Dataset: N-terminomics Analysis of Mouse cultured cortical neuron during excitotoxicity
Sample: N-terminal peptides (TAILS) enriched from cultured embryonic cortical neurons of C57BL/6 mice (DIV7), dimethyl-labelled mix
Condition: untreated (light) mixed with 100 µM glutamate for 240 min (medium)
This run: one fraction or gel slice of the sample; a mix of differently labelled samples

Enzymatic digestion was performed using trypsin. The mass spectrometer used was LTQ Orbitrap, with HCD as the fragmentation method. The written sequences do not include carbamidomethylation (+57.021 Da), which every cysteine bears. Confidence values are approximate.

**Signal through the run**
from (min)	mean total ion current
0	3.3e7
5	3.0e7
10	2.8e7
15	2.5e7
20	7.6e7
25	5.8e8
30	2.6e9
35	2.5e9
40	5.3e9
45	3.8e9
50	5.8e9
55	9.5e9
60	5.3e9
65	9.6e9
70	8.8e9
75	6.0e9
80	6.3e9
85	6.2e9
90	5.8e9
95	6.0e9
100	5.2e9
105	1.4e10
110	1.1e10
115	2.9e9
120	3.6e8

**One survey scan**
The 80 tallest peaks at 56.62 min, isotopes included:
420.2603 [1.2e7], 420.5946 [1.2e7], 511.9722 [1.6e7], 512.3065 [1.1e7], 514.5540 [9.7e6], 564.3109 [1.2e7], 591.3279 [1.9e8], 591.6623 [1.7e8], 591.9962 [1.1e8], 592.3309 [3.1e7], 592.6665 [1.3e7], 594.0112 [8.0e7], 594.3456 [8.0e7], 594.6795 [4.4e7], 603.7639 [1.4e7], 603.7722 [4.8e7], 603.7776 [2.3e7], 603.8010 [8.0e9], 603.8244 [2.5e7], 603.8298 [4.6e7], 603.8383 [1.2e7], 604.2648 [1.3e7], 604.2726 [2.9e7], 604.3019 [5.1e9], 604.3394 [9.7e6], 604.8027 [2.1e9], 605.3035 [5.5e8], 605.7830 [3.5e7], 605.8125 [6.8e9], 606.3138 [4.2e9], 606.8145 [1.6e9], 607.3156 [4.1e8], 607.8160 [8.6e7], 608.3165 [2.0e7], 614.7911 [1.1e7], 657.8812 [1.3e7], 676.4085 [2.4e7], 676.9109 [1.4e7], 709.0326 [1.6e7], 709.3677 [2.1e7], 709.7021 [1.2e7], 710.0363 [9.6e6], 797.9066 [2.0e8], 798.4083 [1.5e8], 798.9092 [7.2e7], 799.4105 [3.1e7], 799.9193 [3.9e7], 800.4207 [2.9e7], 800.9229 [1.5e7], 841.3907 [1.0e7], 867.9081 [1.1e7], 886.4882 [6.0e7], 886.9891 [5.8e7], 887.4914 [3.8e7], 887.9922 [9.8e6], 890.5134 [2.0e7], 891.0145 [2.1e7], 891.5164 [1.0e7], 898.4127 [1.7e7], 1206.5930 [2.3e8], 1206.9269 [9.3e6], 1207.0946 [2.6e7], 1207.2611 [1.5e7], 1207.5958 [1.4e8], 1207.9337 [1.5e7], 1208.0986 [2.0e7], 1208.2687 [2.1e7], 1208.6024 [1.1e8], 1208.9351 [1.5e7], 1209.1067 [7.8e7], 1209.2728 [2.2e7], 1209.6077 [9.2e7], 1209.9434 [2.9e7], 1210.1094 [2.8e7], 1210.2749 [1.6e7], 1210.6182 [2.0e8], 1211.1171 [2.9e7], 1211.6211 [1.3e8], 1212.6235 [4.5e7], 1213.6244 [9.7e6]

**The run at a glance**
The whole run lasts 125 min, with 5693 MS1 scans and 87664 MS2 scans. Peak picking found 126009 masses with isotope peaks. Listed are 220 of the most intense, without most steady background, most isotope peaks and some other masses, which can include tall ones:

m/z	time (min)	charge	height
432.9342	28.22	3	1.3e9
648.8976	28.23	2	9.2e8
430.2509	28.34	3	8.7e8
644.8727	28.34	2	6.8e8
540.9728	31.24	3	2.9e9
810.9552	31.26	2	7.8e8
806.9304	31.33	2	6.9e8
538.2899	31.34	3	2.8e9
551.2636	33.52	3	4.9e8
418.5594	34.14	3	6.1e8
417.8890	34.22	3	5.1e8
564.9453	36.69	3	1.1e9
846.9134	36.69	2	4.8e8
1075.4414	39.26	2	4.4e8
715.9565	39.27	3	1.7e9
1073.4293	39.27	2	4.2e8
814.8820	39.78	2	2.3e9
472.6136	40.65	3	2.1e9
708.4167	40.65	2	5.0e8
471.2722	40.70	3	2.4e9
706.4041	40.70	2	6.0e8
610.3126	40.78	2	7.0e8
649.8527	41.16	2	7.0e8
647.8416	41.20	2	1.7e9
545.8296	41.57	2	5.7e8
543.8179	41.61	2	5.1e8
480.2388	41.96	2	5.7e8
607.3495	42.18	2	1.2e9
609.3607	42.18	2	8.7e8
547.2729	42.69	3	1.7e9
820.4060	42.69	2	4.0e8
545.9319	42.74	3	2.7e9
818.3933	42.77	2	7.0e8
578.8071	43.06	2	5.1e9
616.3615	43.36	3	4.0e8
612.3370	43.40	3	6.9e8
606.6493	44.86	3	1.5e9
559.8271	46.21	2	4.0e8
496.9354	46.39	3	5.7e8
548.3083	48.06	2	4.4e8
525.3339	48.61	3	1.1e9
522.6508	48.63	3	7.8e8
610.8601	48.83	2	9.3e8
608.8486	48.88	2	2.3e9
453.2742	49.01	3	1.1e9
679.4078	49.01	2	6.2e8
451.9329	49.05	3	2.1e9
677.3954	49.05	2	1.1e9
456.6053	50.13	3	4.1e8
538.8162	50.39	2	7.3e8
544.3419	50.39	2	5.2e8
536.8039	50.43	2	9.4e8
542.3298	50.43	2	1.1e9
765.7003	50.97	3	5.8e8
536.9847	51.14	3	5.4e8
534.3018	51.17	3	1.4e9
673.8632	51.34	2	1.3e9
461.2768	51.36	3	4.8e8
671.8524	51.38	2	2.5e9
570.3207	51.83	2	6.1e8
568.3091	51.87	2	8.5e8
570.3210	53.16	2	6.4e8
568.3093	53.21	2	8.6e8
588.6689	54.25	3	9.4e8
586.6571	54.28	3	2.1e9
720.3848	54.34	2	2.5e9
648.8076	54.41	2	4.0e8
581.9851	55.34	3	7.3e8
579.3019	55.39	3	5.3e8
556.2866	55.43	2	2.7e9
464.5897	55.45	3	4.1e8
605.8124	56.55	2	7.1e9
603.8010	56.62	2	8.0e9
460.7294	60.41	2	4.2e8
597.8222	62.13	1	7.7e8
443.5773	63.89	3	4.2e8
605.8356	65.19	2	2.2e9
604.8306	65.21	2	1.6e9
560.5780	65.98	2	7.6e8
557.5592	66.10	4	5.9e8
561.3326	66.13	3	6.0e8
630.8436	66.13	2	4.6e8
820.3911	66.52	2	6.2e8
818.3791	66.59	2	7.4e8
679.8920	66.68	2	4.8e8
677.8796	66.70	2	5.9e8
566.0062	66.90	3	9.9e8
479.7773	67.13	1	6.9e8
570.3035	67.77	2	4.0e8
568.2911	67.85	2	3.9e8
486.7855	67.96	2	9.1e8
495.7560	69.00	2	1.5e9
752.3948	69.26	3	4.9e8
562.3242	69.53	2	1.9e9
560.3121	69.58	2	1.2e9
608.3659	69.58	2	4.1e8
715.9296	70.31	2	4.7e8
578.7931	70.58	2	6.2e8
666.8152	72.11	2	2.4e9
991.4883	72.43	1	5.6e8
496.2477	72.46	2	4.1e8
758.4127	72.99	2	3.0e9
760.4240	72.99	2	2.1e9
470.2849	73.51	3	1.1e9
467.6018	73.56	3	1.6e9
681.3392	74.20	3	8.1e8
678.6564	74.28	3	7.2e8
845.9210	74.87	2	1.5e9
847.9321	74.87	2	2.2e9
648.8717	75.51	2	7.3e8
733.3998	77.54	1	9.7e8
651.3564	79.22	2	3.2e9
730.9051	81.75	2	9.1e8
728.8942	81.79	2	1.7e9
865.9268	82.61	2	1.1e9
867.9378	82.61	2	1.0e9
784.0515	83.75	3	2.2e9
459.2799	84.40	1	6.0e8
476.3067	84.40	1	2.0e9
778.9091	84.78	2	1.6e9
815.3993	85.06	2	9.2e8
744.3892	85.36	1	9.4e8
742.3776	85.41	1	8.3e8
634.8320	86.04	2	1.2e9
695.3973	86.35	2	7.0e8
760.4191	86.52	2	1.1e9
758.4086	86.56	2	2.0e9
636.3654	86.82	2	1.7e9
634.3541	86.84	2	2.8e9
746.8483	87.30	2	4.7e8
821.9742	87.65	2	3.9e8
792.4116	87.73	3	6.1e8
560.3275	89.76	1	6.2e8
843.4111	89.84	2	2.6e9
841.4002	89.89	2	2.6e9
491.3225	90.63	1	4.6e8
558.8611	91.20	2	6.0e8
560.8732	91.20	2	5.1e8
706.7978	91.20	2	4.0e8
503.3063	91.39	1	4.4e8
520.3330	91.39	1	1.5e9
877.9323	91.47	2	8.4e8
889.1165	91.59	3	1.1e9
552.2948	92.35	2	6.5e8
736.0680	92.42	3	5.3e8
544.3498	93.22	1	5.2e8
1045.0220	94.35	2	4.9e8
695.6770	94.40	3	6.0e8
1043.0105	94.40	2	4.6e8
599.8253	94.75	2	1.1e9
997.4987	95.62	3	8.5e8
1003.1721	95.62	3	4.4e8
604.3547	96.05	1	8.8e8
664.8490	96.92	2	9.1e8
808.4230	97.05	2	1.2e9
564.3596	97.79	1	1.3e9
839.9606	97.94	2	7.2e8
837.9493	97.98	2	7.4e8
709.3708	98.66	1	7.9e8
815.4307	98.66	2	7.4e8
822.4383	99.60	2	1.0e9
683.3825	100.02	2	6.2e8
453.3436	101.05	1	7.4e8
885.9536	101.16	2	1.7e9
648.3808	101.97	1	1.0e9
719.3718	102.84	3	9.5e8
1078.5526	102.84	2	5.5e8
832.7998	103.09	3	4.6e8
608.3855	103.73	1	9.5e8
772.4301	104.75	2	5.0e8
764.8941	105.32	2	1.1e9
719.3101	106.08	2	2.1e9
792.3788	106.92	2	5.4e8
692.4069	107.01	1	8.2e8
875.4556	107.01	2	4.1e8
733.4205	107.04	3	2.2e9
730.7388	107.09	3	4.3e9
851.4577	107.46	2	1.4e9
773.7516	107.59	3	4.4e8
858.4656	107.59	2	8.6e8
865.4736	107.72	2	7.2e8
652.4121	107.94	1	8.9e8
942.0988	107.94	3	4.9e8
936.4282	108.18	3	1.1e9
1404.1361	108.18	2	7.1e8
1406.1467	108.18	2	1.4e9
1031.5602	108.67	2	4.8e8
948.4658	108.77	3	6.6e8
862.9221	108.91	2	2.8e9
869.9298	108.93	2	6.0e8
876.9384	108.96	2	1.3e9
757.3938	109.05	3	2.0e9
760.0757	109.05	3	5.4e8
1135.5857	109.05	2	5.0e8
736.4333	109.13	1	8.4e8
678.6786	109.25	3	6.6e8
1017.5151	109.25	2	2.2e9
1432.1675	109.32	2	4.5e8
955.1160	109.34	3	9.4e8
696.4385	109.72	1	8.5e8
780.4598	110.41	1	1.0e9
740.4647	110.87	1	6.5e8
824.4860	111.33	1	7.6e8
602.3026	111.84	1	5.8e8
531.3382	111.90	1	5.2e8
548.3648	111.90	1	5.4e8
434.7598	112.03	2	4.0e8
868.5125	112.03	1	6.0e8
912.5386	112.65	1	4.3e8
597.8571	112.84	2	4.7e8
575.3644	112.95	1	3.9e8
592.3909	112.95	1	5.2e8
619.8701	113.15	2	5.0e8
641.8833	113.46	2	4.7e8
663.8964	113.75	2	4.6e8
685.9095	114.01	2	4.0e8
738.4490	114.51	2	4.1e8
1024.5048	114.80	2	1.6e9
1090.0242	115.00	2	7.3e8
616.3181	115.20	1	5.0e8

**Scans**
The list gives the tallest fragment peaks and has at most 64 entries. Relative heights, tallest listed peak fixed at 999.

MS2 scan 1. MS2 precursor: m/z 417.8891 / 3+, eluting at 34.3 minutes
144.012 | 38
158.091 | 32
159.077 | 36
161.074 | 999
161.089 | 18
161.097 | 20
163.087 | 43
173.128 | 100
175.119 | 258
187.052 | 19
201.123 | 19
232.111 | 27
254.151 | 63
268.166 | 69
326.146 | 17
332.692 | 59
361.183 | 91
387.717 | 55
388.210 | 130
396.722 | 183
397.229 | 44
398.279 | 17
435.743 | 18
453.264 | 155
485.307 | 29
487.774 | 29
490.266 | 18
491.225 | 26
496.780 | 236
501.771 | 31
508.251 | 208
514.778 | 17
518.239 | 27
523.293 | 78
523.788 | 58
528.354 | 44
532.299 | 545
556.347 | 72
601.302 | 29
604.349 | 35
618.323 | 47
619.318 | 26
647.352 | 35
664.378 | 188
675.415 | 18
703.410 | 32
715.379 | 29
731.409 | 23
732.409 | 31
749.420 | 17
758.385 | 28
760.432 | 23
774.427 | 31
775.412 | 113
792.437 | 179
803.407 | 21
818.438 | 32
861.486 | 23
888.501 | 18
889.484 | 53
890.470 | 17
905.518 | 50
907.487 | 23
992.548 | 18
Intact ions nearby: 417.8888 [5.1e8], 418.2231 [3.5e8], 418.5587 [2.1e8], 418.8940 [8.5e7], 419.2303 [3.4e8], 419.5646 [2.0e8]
Peak labels:
y1-NH3 158.091
internal-AS 159.077
a1 161.074
internal-SI-CO 173.128
y1 175.119
internal-SI 201.123
a2 232.111
y5^2 332.692
y3 361.183
y6-H2O^2 387.717
y6-NH3^2 388.210
y6^2 396.722
internal-IQK[+28.0313] 398.279
y7^2 453.264
internal-SIQK[+28.0313] 485.307
y8-H2O^2 487.774
internal-K[+28.0313]FGE 490.266
y4-NH3 491.225
y8^2 496.780
y4 508.251
y9-H2O^2 523.293
y9-NH3^2 523.788
y9^2 532.299
y5-NH3 647.352
y5 664.378
y6-H2O 774.427
y6-NH3 775.412
y6 792.437
y7-NH3 888.501
y7 905.518
y8 992.548
Ranked matches:
1. [+28.0313]-CASIQK[+28.0313]FGER [0.45]
2. [+28.0313]-CASLQK[+28.0313]FGER [0.45]
Leucine and isoleucine cannot be told apart here.

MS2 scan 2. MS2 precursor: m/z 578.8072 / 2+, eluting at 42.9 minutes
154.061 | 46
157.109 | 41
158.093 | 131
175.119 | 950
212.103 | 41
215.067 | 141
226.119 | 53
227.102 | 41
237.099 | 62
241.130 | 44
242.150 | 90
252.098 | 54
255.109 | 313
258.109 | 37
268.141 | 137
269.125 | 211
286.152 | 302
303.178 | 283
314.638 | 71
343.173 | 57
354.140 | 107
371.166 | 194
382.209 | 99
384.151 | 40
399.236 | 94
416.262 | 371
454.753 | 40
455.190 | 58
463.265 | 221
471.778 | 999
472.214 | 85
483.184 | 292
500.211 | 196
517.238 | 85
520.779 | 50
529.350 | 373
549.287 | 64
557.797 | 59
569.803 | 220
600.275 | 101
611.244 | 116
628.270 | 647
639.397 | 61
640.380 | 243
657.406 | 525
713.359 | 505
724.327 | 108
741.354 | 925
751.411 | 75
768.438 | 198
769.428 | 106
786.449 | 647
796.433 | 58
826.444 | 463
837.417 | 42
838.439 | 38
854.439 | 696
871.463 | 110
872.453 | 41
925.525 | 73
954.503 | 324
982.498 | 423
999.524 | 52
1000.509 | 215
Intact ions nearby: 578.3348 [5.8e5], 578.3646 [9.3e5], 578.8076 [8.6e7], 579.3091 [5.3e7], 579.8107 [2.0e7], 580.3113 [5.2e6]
Peak labels:
y1-H2O 157.109
y1-NH3 158.093
y1 175.119
b2 215.067
internal-QL 242.150
internal-EQ 258.109
y2-NH3 286.152
y2 303.178
b5^2 314.638
a3 343.173
b3-NH3 354.140
b3 371.166
y3-NH3 399.236
y3 416.262
y7-NH3^2 463.265
y7^2 471.778
a4 472.214
b4-NH3 483.184
b4 500.211
y8-NH3^2 520.779
y4 529.350
prec-H2O^2 569.803
a5 600.275
b5-NH3 611.244
b5 628.270
y5-NH3 640.380
y5 657.406
a6 713.359
b6-NH3 724.327
b6 741.354
y6-H2O 768.438
y6-NH3 769.428
y6 786.449
a7 826.444
b7-NH3 837.417
b7 854.439
y7-NH3 925.525
a8 954.503
b8 982.498
Ranked matches:
1. [+42.0106]-GDREQLLQR [0.99]

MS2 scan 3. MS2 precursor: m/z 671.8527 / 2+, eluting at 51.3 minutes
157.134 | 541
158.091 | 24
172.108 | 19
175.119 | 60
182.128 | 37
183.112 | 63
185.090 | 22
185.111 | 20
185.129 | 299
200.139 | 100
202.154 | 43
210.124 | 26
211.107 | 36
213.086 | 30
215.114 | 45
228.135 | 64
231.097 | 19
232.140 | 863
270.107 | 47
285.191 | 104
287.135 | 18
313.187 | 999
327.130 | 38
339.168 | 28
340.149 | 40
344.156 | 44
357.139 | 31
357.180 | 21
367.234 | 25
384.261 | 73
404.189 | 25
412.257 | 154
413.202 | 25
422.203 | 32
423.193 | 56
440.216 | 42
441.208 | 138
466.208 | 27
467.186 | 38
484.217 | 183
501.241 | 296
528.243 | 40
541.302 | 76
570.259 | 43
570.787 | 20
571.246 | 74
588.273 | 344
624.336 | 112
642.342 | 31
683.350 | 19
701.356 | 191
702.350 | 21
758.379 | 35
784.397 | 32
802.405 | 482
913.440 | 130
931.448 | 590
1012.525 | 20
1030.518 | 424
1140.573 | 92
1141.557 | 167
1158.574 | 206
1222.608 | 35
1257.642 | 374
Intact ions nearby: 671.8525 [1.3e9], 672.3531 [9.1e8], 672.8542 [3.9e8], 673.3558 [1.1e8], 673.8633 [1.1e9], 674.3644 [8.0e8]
Peak labels:
a2 157.134
y1-NH3 158.091
y1 175.119
internal-SP 185.090
b2 185.129
internal-VQ-CO 200.139
internal-ET-H2O 213.086
y2-NH3 215.114
internal-VQ 228.135
internal-ET 231.097
y2 232.140
internal-PGD 270.107
a3 285.191
b3 313.187
internal-PGDG 327.130
internal-QVE-H2O 339.168
internal-SPGD 357.139
internal-QVE 357.180
a4 384.261
y4 404.189
b4 412.257
y5-NH3 484.217
y5 501.241
b5 541.302
y6-H2O 570.259
y11-H2O^2 570.787
y6-NH3 571.246
y6 588.273
b6-H2O 624.336
b6 642.342
y7-H2O 683.350
y7 701.356
y8-H2O 784.397
y8 802.405
y9-H2O 913.440
y9 931.448
y10 1030.518
y11-H2O 1140.573
y11-NH3 1141.557
y11 1158.574
y12 1257.642
Ranked matches:
1. [+28.0313]-GVQVETISPGDGR [0.90]

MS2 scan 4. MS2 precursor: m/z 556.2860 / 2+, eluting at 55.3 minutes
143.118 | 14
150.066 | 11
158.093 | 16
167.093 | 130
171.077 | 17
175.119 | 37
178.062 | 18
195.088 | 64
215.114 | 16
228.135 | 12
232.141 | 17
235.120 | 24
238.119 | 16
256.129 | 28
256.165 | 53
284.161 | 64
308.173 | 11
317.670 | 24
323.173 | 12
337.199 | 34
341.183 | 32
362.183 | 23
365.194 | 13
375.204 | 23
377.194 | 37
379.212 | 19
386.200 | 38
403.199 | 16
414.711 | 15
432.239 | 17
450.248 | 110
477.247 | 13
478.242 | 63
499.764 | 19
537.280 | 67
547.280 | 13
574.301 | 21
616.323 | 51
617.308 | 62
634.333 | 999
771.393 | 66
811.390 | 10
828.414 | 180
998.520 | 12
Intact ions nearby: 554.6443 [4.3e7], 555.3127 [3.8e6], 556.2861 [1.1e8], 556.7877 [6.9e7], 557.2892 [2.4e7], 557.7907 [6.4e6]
Peak labels:
y1-NH3 158.093
internal-GH-CO 167.093
b2 171.077
y1 175.119
internal-GH 195.088
y2-NH3 215.114
internal-GLG 228.135
y2 232.141
internal-HP 235.120
internal-PSA-H2O 238.119
internal-PSA 256.129
a3 256.165
b3 284.161
internal-LGH 308.173
y6^2 317.670
b4-H2O 323.173
b4 341.183
y3-NH3 362.183
internal-GLGH 365.194
y7-H2O^2 377.194
y3 379.212
y7^2 386.200
internal-PSAF 403.199
y8^2 414.711
y4-H2O 432.239
y4 450.248
b5 478.242
y10^2 499.764
y5 537.280
prec-H2O^2 547.280
y6-H2O 616.323
y6-NH3 617.308
y6 634.333
y7 771.393
y8-NH3 811.390
y8 828.414
y10 998.520
Ranked matches:
1. [+42.0106]-AGLGHPSAFGR [0.99]

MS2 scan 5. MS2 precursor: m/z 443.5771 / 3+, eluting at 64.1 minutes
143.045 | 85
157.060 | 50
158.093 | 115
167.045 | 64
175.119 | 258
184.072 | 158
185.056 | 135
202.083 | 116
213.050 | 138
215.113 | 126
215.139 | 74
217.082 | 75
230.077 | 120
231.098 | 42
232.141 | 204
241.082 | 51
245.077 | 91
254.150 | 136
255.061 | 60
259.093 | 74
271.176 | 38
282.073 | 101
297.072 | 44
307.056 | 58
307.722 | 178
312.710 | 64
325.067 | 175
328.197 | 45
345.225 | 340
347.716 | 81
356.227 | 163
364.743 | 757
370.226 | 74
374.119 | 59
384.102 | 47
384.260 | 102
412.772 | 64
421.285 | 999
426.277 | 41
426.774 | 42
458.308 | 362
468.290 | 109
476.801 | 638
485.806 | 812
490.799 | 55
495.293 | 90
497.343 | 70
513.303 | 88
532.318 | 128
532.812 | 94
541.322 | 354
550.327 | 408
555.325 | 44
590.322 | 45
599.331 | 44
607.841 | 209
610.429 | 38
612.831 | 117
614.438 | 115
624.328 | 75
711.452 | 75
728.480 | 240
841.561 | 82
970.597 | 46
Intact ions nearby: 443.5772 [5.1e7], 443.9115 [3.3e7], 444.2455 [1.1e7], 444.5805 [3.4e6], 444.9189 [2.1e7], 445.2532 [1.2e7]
Peak labels:
y1-NH3 158.093
y1 175.119
a2 202.083
b2-NH3 213.050
y2-NH3 215.113
internal-DE-CO 217.082
b2 230.077
internal-EE-CO 231.098
y2 232.141
internal-EE-H2O 241.082
internal-DE 245.077
internal-EE 259.093
internal-NK[+28.0313] 271.176
y5^2 307.722
y3-NH3 328.197
y3 345.225
y6-NH3^2 356.227
y6^2 364.743
internal-DEE 374.119
internal-LNK[+28.0313] 384.260
y7-NH3^2 412.772
y7^2 421.285
y4 458.308
y8-H2O^2 476.801
y8^2 485.806
internal-LNK[+28.0313]L 497.343
internal-ELNK[+28.0313] 513.303
y9-H2O^2 541.322
y9^2 550.327
y10-NH3^2 599.331
y10^2 607.841
y5 614.438
y6-NH3 711.452
y6 728.480
y7 841.561
y8 970.597
Ranked matches:
1. NDEELNK[+28.0313]LLGR [0.90]

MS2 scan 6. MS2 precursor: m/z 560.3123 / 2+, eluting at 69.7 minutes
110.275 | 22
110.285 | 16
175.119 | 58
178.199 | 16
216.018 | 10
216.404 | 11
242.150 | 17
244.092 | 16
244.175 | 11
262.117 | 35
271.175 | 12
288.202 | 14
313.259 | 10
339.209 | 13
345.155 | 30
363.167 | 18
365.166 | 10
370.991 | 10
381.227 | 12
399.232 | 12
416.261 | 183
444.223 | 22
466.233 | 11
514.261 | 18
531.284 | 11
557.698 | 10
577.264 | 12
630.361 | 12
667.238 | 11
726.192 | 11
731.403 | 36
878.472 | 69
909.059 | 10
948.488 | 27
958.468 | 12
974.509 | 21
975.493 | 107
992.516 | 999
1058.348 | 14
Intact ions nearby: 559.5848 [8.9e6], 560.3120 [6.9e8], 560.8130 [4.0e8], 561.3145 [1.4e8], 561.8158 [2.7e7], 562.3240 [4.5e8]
Peak labels:
y1 175.119
b2 242.150
internal-DQ 244.092
internal-NF 262.117
y2-NH3 271.175
y2 288.202
internal-NFT-H2O 345.155
internal-NFT 363.167
y3-NH3 399.232
y3 416.261
y4-NH3 514.261
y4 531.284
y5 630.361
y6 731.403
y7 878.472
y8-H2O 974.509
y8-NH3 975.493
y8 992.516
Ranked matches:
1. [+28.0313]-VNFTVDQIR [0.90]

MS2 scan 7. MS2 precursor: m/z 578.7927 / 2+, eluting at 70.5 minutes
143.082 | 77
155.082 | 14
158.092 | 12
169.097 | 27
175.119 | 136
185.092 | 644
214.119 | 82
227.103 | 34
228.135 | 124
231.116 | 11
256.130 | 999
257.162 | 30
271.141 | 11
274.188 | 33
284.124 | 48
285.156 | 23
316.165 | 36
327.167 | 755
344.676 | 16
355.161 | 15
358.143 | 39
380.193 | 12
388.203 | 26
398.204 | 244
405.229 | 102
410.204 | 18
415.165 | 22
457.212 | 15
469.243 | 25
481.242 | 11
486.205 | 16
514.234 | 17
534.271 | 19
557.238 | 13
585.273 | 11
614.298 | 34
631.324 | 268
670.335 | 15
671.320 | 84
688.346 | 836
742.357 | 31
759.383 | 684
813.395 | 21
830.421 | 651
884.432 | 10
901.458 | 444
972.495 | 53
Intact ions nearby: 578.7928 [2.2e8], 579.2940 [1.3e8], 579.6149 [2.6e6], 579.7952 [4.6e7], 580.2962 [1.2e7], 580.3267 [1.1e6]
Peak labels:
internal-AA 143.082
internal-GP 155.082
y1-NH3 158.092
y1 175.119
b2 185.092
internal-AAA 214.119
internal-PE 227.103
a3 228.135
internal-MV 231.116
b3 256.130
y2-NH3 257.162
internal-AAAG 271.141
y2 274.188
internal-GPE 284.124
internal-AAAA 285.156
b4 327.167
y6^2 344.676
internal-AGPE 355.161
internal-PEM 358.143
y7^2 380.193
y3-NH3 388.203
b5 398.204
y3 405.229
internal-GPEM 415.165
internal-PEMV 457.212
b6 469.243
y4 534.271
y5-NH3 614.298
y5 631.324
y6-H2O 670.335
y6-NH3 671.320
y6 688.346
y7-NH3 742.357
y7 759.383
y8-NH3 813.395
y8 830.421
y9-NH3 884.432
y9 901.458
y10 972.495
Ranked matches:
1. [+42.0106]-AAAAAAGPEMVR [0.99]

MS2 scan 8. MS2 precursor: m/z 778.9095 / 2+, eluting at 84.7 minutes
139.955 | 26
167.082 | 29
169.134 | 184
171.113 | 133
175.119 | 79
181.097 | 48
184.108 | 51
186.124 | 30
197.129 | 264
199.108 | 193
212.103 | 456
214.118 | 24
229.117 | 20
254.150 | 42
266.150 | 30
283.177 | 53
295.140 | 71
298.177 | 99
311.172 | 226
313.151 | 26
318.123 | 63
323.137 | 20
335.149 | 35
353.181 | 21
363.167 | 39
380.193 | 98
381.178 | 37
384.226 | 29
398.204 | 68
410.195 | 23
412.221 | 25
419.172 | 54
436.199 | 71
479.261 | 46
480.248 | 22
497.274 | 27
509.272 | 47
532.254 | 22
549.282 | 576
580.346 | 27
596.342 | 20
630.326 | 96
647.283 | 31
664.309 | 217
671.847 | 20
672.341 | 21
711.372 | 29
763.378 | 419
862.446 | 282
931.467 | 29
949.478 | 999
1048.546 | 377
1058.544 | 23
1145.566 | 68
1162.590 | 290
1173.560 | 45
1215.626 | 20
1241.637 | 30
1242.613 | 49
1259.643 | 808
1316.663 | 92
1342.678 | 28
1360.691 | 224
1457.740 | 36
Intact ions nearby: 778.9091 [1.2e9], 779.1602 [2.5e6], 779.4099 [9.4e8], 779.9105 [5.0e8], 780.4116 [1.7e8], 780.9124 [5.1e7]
Peak labels:
a2 169.134
internal-PT-CO 171.113
y1 175.119
internal-PT-H2O 181.097
internal-PN-CO 184.108
internal-NV-CO 186.124
b2 197.129
internal-PT 199.108
internal-PN 212.103
internal-NV 214.118
internal-DL 229.117
internal-TPN-H2O 295.140
b3 298.177
internal-PNV 311.172
internal-TPN 313.151
y2-NH3 318.123
y2 335.149
internal-PNVS 398.204
internal-TPNV 412.221
y3-NH3 419.172
y3 436.199
internal-PNVSV 497.274
b5 509.272
y4-NH3 532.254
y4 549.282
internal-PNVSVV 596.342
y11^2 630.326
y5-NH3 647.283
y5 664.309
y12-H2O^2 671.847
y12-NH3^2 672.341
y6 763.378
y7 862.446
y8-H2O 931.467
y8 949.478
y9 1048.546
y10-NH3 1145.566
y10 1162.590
y11-H2O 1241.637
y11-NH3 1242.613
y11 1259.643
y12-H2O 1342.678
y12 1360.691
y13 1457.740
Ranked matches:
1. VPTPNVSVVDLTCR [0.99]

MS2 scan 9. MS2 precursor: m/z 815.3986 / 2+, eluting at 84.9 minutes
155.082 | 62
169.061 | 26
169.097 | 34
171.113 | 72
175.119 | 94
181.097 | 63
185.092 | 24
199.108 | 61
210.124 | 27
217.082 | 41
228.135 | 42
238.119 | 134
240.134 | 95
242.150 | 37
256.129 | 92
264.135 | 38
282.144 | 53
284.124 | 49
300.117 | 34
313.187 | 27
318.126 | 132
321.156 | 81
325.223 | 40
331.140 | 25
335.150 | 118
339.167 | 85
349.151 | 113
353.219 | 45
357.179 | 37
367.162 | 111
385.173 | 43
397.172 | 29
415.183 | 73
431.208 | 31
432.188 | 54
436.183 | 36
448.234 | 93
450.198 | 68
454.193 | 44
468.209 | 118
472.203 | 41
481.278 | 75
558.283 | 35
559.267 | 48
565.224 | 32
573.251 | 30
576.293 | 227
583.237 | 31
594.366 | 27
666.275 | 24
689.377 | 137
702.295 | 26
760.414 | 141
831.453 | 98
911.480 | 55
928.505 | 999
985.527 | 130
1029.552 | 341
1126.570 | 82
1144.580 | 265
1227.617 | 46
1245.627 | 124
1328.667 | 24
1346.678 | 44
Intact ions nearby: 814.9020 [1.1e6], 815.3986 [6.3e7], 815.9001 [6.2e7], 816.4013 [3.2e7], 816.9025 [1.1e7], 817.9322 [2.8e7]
Peak labels:
internal-GP 155.082
b2-H2O 169.061
internal-PA 169.097
internal-PT-CO 171.113
y1 175.119
internal-PT-H2O 181.097
internal-PT 199.108
internal-TD 217.082
internal-PAA 240.134
internal-IQ 242.150
a3 256.129
b3 284.124
internal-AIQ 313.187
y2-NH3 318.126
y2 335.150
internal-PAAI 353.219
a4 357.179
b4-H2O 367.162
b4 385.173
internal-PTTD 415.183
y3-NH3 431.208
y3 448.234
b5-H2O 468.209
internal-PAAIQ 481.278
y4-H2O 558.283
y4-NH3 559.267
y4 576.293
b6-H2O 583.237
internal-PAAIQI 594.366
y5 689.377
b7 702.295
y6 760.414
y7 831.453
y8-NH3 911.480
y8 928.505
y9 1029.552
y10-H2O 1126.570
y10 1144.580
y11-H2O 1227.617
y11 1245.627
y12-H2O 1328.667
y12 1346.678
Ranked matches:
1. [+42.0106]-SGPTTDTPAAIQICR [0.99]

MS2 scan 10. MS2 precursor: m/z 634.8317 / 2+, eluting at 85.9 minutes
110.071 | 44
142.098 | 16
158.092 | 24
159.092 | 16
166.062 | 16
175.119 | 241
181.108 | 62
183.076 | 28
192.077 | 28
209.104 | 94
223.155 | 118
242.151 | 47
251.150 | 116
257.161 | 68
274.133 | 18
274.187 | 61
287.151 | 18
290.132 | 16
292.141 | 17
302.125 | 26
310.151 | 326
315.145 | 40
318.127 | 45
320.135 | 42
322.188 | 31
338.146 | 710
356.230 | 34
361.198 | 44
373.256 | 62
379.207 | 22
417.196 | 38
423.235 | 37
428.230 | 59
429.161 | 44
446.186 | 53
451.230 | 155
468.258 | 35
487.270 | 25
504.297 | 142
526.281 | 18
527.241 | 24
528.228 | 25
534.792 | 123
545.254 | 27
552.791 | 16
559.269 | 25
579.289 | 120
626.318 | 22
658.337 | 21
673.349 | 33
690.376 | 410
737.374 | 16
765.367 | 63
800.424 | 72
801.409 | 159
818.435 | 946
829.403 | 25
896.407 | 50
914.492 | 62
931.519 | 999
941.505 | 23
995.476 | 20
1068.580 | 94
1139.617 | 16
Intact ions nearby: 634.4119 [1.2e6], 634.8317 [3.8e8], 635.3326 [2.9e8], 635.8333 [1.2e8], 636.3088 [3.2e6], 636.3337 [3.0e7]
Peak labels:
immonium H 110.071
y1-NH3 158.092
immonium W 159.092
y1 175.119
internal-AH-CO 181.108
b2-H2O 183.076
internal-AH 209.104
internal-HL-CO 223.155
internal-LQ 242.151
internal-HL 251.150
y2-NH3 257.161
y2 274.187
internal-QW-CO 287.151
internal-WM-CO 290.132
a3 310.151
internal-QW 315.145
internal-WM 318.127
b3-H2O 320.135
internal-AHL 322.188
b3 338.146
y3-NH3 356.230
y3 373.256
internal-HLQ 379.207
internal-WMV 417.196
a4 423.235
internal-LQW 428.230
internal-QWM 446.186
b4 451.230
y4-NH3 487.270
y4 504.297
y8-NH3^2 526.281
y8^2 534.792
internal-QWMV 545.254
internal-LQWM 559.269
b5 579.289
prec-NH3^2 626.318
y5-NH3 673.349
y5 690.376
a6 737.374
b6 765.367
y6-NH3 801.409
y6 818.435
b7 896.407
y7-NH3 914.492
y7 931.519
b8 995.476
y8 1068.580
y9 1139.617
Ranked matches:
1. [+42.0106]-SAHLQWMVVR [0.99]

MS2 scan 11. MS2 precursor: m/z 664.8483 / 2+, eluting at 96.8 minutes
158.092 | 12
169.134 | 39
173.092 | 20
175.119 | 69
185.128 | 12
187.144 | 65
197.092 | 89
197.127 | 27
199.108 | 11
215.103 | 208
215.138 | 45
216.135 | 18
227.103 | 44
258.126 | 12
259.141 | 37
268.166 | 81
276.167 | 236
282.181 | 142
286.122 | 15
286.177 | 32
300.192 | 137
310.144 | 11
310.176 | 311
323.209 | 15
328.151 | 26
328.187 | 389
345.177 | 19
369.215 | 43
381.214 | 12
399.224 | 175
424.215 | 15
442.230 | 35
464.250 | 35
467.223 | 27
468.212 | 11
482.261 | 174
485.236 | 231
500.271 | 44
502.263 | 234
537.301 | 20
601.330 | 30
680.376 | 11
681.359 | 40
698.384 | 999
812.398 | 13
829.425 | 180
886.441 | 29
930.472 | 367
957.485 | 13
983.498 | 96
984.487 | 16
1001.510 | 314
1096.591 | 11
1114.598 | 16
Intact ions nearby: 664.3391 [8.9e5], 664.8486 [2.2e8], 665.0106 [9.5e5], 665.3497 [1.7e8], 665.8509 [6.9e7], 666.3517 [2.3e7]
Peak labels:
y1-NH3 158.092
internal-PV-CO 169.134
internal-AT 173.092
y1 175.119
internal-IA 185.128
internal-TI-CO 187.144
b2-H2O 197.092
internal-PV 197.127
internal-PE-CO 199.108
b2 215.103
internal-TI 215.138
internal-PE 227.103
y2-NH3 259.141
internal-TIA-H2O 268.166
y2 276.167
internal-TIA 286.177
a3 300.192
b3-H2O 310.176
internal-PET 328.151
b3 328.187
b4-H2O 381.214
b4 399.224
b5-H2O 482.261
y4-NH3 485.236
b5 500.271
y4 502.263
y5 601.330
y6-H2O 680.376
y6-NH3 681.359
y6 698.384
y7-NH3 812.398
y7 829.425
y8 930.472
y9-H2O 983.498
y9-NH3 984.487
y9 1001.510
y10-H2O 1096.591
y10 1114.598
Ranked matches:
1. [+42.0106]-ATIATMPVPETR [0.99]

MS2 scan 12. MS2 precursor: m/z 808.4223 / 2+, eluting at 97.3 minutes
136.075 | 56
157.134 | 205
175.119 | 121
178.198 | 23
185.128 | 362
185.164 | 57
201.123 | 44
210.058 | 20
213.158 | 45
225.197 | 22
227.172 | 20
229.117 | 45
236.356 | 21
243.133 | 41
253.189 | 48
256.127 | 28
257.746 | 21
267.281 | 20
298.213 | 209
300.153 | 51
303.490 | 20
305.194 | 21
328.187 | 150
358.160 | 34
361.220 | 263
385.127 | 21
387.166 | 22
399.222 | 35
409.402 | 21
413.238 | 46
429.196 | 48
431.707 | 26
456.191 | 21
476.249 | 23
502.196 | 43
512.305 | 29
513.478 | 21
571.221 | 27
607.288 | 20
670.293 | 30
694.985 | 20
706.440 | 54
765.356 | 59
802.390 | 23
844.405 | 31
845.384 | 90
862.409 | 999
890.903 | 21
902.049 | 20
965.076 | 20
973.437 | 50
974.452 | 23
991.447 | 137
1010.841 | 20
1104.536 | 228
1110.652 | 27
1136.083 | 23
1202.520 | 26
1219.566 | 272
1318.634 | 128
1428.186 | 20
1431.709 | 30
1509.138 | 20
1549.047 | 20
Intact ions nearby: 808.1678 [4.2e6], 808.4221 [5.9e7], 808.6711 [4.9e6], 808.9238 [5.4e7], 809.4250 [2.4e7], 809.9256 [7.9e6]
Peak labels:
a2 157.134
y1 175.119
b2 185.128
internal-LV-CO 185.164
internal-DL-CO 201.123
internal-LV 213.158
internal-DL 229.117
internal-LE 243.133
internal-PGT 256.127
b3 298.213
internal-LVD 328.187
internal-DLE 358.160
y3 361.220
y8^2 431.707
y4 476.249
internal-PGTMD 502.196
b5 512.305
y5 607.288
y7 765.356
y8-H2O 844.405
y8-NH3 845.384
y8 862.409
y9-H2O 973.437
y9 991.447
y10 1104.536
y11-NH3 1202.520
y11 1219.566
y12 1318.634
y13 1431.709
Ranked matches:
1. AILVDLEPGTMDSVR [0.99]

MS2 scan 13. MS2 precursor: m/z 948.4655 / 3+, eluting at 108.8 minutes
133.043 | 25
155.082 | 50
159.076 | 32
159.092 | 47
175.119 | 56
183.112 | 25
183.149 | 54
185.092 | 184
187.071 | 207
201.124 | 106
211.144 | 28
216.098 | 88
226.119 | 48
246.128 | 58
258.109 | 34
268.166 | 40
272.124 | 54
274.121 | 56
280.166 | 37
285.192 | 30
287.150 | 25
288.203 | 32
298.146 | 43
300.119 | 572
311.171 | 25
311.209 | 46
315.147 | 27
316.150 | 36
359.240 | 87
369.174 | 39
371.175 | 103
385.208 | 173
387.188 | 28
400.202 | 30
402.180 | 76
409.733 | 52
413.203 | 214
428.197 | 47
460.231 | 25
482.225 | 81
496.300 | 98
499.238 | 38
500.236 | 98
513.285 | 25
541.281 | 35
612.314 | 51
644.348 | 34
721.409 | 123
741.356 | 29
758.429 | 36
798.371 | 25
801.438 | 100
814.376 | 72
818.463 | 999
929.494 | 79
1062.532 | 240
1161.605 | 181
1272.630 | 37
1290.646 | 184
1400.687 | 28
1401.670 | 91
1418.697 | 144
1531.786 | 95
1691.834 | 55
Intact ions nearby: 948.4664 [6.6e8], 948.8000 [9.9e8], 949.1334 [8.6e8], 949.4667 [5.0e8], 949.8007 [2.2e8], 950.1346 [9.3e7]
Peak labels:
immonium C(cam) 133.043
internal-GP 155.082
internal-AD-CO 159.076
immonium W 159.092
y1 175.119
internal-IS-H2O 183.112
internal-PL-CO 183.149
b2 185.092
internal-AD 187.071
internal-IS 201.124
internal-PL 211.144
internal-SQ 216.098
internal-PQ 226.119
internal-LC-CO 246.128
internal-QE 258.109
internal-GPL 268.166
a3 272.124
internal-LC 274.121
internal-QW-CO 287.150
y2 288.203
b3 300.119
internal-QW 315.147
internal-DIS 316.150
y3 359.240
internal-PLC 371.175
a4 385.208
internal-ADIS 387.188
internal-SQW 402.180
y7^2 409.733
b4 413.203
internal-GPLC 428.197
internal-PPQH 460.231
b5-H2O 482.225
y4 496.300
b5 500.236
internal-PLCLQ 612.314
internal-PPQHAL 644.348
y6 721.409
internal-PLCLQE 741.356
y7-NH3 801.438
b7 814.376
y7 818.463
y8-H2O 929.494
y9 1062.532
y10 1161.605
y22^2 1272.630
y11 1290.646
y12-H2O 1400.687
y12-NH3 1401.670
y12 1418.697
y13 1531.786
y14 1691.834
Ranked matches:
1. [+42.0106]-AADISQWAGPLCLQEVDEPPQHALR [0.99]

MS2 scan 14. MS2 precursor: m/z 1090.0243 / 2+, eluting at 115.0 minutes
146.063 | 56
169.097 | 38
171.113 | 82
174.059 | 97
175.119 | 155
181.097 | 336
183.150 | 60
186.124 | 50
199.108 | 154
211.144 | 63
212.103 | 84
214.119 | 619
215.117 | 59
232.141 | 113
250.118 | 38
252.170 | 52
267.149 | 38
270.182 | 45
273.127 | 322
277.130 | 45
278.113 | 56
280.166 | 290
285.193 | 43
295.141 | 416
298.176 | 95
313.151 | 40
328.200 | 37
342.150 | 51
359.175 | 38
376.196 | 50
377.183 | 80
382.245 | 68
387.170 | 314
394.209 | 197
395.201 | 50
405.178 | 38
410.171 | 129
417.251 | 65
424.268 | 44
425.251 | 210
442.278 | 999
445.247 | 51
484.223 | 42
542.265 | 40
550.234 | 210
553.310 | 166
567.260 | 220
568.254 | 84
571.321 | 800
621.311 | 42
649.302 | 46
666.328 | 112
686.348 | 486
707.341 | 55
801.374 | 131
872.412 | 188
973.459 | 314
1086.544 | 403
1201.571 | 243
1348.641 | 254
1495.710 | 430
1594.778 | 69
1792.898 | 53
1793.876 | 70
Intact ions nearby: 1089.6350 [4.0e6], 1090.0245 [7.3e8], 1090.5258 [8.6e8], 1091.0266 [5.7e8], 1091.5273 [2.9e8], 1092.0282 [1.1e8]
Peak labels:
a1 146.063
internal-LG 171.113
b1 174.059
y1 175.119
internal-PT-H2O 181.097
internal-PL-CO 183.150
internal-VN-CO 186.124
internal-PT 199.108
internal-PL 211.144
internal-NP 212.103
internal-VN 214.119
y2-NH3 215.117
y2 232.141
b2 273.127
internal-PTV-H2O 280.166
internal-NPT-H2O 295.141
internal-PTV 298.176
internal-NPT 313.151
y3-NH3 328.200
a3 359.175
b3 387.170
internal-FFD 410.171
y4-H2O 424.268
y4-NH3 425.251
y4 442.278
internal-PTVF 445.247
b4 484.223
y5-H2O 553.310
b5-H2O 567.260
y5 571.321
b6-H2O 666.328
y6 686.348
internal-PTVFFD 707.341
y7 801.374
y8 872.412
y9 973.459
y10 1086.544
y11 1201.571
y12 1348.641
y13 1495.710
y14 1594.778
Ranked matches:
1. [+42.0106]-MVNPTVFFDITADDEPLGR [0.99]

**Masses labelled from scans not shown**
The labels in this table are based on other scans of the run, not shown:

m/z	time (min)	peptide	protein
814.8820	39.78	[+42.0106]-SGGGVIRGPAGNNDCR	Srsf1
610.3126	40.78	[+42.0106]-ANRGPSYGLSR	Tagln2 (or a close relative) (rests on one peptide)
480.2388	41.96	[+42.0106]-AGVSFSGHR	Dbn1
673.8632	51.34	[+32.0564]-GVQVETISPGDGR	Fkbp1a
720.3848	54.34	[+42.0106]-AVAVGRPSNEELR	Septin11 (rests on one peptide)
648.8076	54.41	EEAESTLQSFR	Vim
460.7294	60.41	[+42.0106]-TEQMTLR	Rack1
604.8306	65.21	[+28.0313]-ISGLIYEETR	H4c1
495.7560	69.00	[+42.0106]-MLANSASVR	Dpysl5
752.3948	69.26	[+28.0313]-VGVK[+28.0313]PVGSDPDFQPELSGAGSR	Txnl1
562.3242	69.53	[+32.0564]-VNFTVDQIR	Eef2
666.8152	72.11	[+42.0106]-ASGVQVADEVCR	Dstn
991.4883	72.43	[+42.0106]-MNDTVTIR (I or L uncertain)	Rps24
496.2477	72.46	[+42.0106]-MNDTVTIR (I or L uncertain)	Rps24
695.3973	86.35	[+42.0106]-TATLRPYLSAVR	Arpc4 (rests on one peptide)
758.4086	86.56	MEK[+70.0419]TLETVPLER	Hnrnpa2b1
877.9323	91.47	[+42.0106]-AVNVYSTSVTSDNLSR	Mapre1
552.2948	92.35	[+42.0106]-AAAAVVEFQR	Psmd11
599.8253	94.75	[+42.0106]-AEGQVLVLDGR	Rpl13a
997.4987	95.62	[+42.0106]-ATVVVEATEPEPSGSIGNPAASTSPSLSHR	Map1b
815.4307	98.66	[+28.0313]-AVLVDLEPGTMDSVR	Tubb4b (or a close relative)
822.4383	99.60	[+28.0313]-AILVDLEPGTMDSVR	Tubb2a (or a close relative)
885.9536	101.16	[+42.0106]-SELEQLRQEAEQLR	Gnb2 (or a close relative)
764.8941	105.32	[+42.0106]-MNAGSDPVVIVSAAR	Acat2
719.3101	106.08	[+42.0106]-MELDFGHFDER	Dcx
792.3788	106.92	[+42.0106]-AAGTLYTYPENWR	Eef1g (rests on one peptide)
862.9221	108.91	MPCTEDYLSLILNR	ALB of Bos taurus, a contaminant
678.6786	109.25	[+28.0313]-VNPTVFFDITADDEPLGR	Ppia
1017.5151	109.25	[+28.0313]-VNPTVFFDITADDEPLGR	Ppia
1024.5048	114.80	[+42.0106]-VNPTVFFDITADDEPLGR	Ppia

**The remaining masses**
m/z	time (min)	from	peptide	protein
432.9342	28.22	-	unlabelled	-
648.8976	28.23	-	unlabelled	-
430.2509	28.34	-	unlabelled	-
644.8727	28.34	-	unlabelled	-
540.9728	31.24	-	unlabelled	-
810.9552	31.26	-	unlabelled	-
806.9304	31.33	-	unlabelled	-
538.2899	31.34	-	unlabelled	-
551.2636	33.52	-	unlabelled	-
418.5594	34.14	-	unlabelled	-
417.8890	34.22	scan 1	[+28.0313]-CASIQK[+28.0313]FGER (I or L uncertain)	ALB of Bos taurus, a contaminant
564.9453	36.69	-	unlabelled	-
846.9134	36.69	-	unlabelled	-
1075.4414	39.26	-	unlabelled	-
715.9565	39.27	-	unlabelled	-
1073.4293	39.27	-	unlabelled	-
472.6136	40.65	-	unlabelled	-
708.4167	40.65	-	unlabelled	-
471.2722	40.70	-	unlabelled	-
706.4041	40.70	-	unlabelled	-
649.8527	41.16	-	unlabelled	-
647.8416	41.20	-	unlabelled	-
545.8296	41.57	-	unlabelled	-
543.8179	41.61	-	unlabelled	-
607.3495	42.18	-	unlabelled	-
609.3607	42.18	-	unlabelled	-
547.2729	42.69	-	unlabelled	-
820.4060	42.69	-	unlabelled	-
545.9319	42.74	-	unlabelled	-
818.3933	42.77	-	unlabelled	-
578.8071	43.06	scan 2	[+42.0106]-GDREQLLQR	Ywhah
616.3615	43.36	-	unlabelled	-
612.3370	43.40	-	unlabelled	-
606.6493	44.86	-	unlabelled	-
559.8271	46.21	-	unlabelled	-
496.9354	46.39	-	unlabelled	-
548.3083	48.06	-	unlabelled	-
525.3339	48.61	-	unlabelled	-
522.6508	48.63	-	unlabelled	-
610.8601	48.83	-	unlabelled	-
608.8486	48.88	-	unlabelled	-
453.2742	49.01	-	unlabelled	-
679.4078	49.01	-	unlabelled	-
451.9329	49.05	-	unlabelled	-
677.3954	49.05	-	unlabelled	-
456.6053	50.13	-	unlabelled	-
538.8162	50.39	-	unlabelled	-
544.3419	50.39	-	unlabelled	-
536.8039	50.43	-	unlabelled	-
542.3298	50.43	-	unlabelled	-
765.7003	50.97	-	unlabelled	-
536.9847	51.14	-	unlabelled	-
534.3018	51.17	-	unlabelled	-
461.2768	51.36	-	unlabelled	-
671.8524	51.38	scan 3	[+28.0313]-GVQVETISPGDGR	Fkbp1a
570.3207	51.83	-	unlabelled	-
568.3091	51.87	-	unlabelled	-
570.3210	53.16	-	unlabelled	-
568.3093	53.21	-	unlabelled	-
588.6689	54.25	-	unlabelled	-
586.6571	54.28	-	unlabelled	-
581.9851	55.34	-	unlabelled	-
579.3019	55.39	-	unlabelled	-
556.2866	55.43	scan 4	[+42.0106]-AGLGHPSAFGR	Ddah1
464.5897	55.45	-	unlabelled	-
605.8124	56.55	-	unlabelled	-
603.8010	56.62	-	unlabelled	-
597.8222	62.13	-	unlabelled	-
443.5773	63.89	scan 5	NDEELNK[+28.0313]LLGR	H2ac4 (or a close relative)
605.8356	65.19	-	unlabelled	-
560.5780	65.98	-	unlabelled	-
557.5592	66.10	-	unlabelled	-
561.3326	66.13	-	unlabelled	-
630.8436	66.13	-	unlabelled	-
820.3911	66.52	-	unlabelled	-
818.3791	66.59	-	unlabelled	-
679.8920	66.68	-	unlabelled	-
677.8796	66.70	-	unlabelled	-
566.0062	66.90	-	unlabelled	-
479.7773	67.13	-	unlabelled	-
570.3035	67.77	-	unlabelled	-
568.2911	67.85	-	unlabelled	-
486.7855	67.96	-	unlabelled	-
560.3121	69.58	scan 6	[+28.0313]-VNFTVDQIR	Eef2
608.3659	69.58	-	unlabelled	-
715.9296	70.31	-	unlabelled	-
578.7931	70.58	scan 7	[+42.0106]-AAAAAAGPEMVR	Mapk1
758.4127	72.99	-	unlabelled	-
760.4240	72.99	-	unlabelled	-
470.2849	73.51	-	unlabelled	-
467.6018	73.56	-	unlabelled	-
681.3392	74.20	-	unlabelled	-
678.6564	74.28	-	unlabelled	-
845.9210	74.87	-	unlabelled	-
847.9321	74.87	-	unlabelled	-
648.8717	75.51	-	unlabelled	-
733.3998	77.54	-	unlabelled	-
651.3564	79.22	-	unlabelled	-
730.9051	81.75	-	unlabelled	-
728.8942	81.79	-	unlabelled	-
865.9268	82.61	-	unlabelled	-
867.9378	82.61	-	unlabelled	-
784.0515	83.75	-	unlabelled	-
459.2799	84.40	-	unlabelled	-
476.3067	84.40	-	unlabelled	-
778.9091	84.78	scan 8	VPTPNVSVVDLTCR	Gapdh (or a close relative)
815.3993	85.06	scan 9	[+42.0106]-SGPTTDTPAAIQICR	Acot7 (or a close relative)
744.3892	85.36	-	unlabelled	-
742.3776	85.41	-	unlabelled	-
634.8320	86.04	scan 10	[+42.0106]-SAHLQWMVVR	Rpl28
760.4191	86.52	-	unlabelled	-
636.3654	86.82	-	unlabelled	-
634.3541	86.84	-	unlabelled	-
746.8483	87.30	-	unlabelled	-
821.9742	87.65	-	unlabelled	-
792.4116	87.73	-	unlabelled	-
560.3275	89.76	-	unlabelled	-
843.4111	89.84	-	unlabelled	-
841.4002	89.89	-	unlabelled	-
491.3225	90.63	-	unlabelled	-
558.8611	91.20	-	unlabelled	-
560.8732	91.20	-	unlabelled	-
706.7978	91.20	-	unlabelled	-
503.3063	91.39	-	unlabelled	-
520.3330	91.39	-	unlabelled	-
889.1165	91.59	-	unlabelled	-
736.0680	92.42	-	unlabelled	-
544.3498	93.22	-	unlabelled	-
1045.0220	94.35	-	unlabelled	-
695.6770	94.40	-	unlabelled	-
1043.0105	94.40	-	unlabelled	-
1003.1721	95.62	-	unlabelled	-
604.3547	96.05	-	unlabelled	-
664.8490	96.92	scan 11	[+42.0106]-ATIATMPVPETR	Snrpa
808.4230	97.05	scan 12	AILVDLEPGTMDSVR	Tubb2a (or a close relative)
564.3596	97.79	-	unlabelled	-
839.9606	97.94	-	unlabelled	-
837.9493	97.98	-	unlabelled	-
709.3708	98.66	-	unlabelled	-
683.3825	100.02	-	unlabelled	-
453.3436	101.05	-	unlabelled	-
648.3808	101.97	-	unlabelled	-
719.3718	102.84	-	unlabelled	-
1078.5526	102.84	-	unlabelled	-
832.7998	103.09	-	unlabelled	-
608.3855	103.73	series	probably a PEG-type polymer or detergent, one of a series 44.026 Da apart in neutral mass	-
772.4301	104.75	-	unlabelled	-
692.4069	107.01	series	probably a PEG-type polymer or detergent, one of a series 44.026 Da apart in neutral mass	-
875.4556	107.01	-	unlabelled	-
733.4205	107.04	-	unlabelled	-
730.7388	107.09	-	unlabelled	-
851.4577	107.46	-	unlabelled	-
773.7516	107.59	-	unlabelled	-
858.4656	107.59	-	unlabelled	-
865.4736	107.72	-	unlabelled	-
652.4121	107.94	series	probably a PEG-type polymer or detergent, one of a series 44.026 Da apart in neutral mass	-
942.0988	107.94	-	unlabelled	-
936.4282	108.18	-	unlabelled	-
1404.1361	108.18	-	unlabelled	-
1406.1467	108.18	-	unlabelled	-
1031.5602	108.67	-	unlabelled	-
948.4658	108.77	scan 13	[+42.0106]-AADISQWAGPLCLQEVDEPPQHALR	Pebp1
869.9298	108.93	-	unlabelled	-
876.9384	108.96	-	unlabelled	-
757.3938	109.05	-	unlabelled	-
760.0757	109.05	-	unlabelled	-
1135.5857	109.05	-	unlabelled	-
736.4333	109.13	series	probably a PEG-type polymer or detergent, one of a series 44.026 Da apart in neutral mass	-
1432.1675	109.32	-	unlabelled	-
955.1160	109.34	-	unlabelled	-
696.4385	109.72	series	probably a PEG-type polymer or detergent, one of a series 44.026 Da apart in neutral mass	-
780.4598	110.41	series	probably a PEG-type polymer or detergent, one of a series 44.026 Da apart in neutral mass	-
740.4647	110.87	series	probably a PEG-type polymer or detergent, one of a series 44.026 Da apart in neutral mass	-
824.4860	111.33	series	probably a PEG-type polymer or detergent, one of a series 44.026 Da apart in neutral mass	-
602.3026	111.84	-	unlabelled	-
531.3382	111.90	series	probably a PEG-type polymer or detergent, one of a series 44.026 Da apart in neutral mass	-
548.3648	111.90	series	probably a PEG-type polymer or detergent, one of a series 44.026 Da apart in neutral mass	-
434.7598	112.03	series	probably a PEG-type polymer or detergent, one of a series 44.026 Da apart in neutral mass	-
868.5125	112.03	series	probably a PEG-type polymer or detergent, one of a series 44.026 Da apart in neutral mass	-
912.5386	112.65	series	probably a PEG-type polymer or detergent, one of a series 44.026 Da apart in neutral mass	-
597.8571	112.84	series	probably a PEG-type polymer or detergent, one of a series 44.026 Da apart in neutral mass	-
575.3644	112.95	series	probably a PEG-type polymer or detergent, one of a series 44.026 Da apart in neutral mass	-
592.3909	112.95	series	probably a PEG-type polymer or detergent, one of a series 44.026 Da apart in neutral mass	-
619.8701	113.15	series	probably a PEG-type polymer or detergent, one of a series 44.026 Da apart in neutral mass	-
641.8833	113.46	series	probably a PEG-type polymer or detergent, one of a series 44.026 Da apart in neutral mass	-
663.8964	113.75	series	probably a PEG-type polymer or detergent, one of a series 44.026 Da apart in neutral mass	-
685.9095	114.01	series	probably a PEG-type polymer or detergent, one of a series 44.026 Da apart in neutral mass	-
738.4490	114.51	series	probably a PEG-type polymer or detergent, one of a series 44.026 Da apart in neutral mass	-
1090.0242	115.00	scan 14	[+42.0106]-MVNPTVFFDITADDEPLGR	Ppia
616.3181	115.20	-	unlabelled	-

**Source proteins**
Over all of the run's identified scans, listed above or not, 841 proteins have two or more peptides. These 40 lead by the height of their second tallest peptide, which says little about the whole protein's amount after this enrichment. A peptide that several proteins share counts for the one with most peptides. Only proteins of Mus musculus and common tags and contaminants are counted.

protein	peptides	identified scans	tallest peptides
Peptidyl-prolyl cis-trans isomerase A (Ppia, P17742)	11	52	2.2e9 7.3e8 3.1e8
Tubulin beta-2A chain (Tubb2a, Q7TMM9) (or a close relative)	18	90	1.2e9 5.4e8 5.1e7
Albumin (ALB, P02769, Bos taurus), a common contaminant	34	155	2.8e9 5.1e8 3.4e8
Heterogeneous nuclear ribonucleoproteins A2/B1 (Hnrnpa2b1, O88569)	11	46	2.0e9 3.0e8 1.3e8
Histone H2A type 1-B (H2ac4, C0HKE1) (or a close relative)	2	14	4.2e8 2.9e8
Glyceraldehyde-3-phosphate dehydrogenase (Gapdh, P16858)	10	40	1.6e9 2.8e8 4.4e7
Serine/arginine-rich splicing factor 1 (Srsf1, Q6PDM2)	12	34	2.3e9 2.5e8 5.2e7
Histone H4 (H4c1, P62806)	7	34	1.6e9 2.4e8 2.6e7
Vimentin (Vim, P20152)	17	66	4.0e8 1.9e8 1.8e8
Tubulin alpha-1A chain (Tuba1a, P68369) (or a close relative)	17	61	1.9e8 1.9e8 1.7e8
Endoplasmic reticulum chaperone BiP (Hspa5, P20029)	4	11	2.6e8 1.9e8 2.0e6
Platelet-activating factor acetylhydrolase IB subunit alpha2 (Pafah1b2, Q61206)	3	12	1.9e8 1.8e8 3.0e6
Splicing factor 3A subunit 3 (Sf3a3, Q9D554)	2	8	2.2e8 1.8e8
ATP synthase F(1) complex subunit alpha, mitochondrial (Atp5f1a, Q03265)	10	33	2.0e8 1.4e8 4.0e7
Histone H3.1 (H3c1, P68433) (or a close relative)	8	36	2.6e8 1.3e8 8.1e7
Heterogeneous nuclear ribonucleoprotein A3 (Hnrnpa3, Q8BG05)	7	20	1.5e9 1.3e8 6.3e7
Actin, cytoplasmic 1 (Actb, P60710)	13	43	2.2e8 1.2e8 8.0e7
Polyadenylate-binding protein 2 (Pabpn1, Q8CCS6)	2	6	4.7e8 1.2e8
Heat shock cognate 71 kDa protein (Hspa8, P63017)	16	55	3.2e8 1.1e8 2.7e7
ATP synthase F(1) complex catalytic subunit beta, mitochondrial (Atp5f1b, P56480)	8	47	1.3e8 9.0e7 6.5e7
Acetyl-CoA acetyltransferase, cytosolic (Acat2, Q8CAY6)	5	20	1.1e9 8.9e7 9.5e6
Serine/arginine-rich splicing factor 2 (Srsf2, Q62093)	5	45	3.2e8 8.7e7 1.2e7
Protein disulfide-isomerase A3 (Pdia3, P27773)	3	7	1.2e8 8.5e7 1.3e6
Peptidyl-prolyl cis-trans isomerase FKBP1A (Fkbp1a, P26883)	3	24	2.5e9 8.1e7 0
Small ribosomal subunit protein uS13 (Rps18, P62270)	3	8	3.4e8 8.1e7 1.8e6
Tropomyosin 1, alpha (Tpm1, E9Q455)	5	12	8.7e7 7.9e7 1.7e7
Scaffold attachment factor B1 (Safb, D3YXK2)	7	15	3.7e8 7.3e7 9.0e6
Pyruvate kinase PKM (Pkm, P52480)	8	25	8.8e7 7.1e7 3.1e7
Guanine nucleotide-binding protein G(I)/G(S)/G(T) subunit beta-2 (Gnb2, P62880)	5	15	1.7e9 7.1e7 5.6e6
Rho GDP-dissociation inhibitor 1 (Arhgdia, Q99PT1)	5	13	9.0e7 6.6e7 1.1e7
Drebrin (Dbn1, Q9QXS6)	4	12	5.7e8 5.9e7 3.7e6
Heterogeneous nuclear ribonucleoprotein K (Hnrnpk, P61979)	9	26	1.1e8 5.7e7 4.9e7
Elongation factor 2 (Eef2, P58252)	5	16	1.9e9 5.4e7 1.2e7
Ubiquitin-like modifier-activating enzyme 1 (Uba1, Q02053)	5	21	6.9e7 5.2e7 4.8e7
ATP synthase F(1) complex subunit delta, mitochondrial (Atp5f1d, Q9D3D9)	3	9	6.7e7 5.2e7 1.1e6
T-complex protein 1 subunit theta (Cct8, P42932)	3	11	6.3e7 5.1e7 1.7e7
Large ribosomal subunit protein uL13 (Rpl13a, P19253)	5	20	1.1e9 4.9e7 3.2e7
Hydroxymethylglutaryl-CoA synthase, cytoplasmic (Hmgcs1, Q8JZK9)	2	16	7.4e7 4.9e7
Spectrin alpha chain, non-erythrocytic 1 (Sptan1, P16546)	14	32	5.4e7 4.8e7 4.3e7
Serine/arginine-rich splicing factor 6 (Srsf6, Q3TWW8)	5	9	6.8e7 4.8e7 2.0e7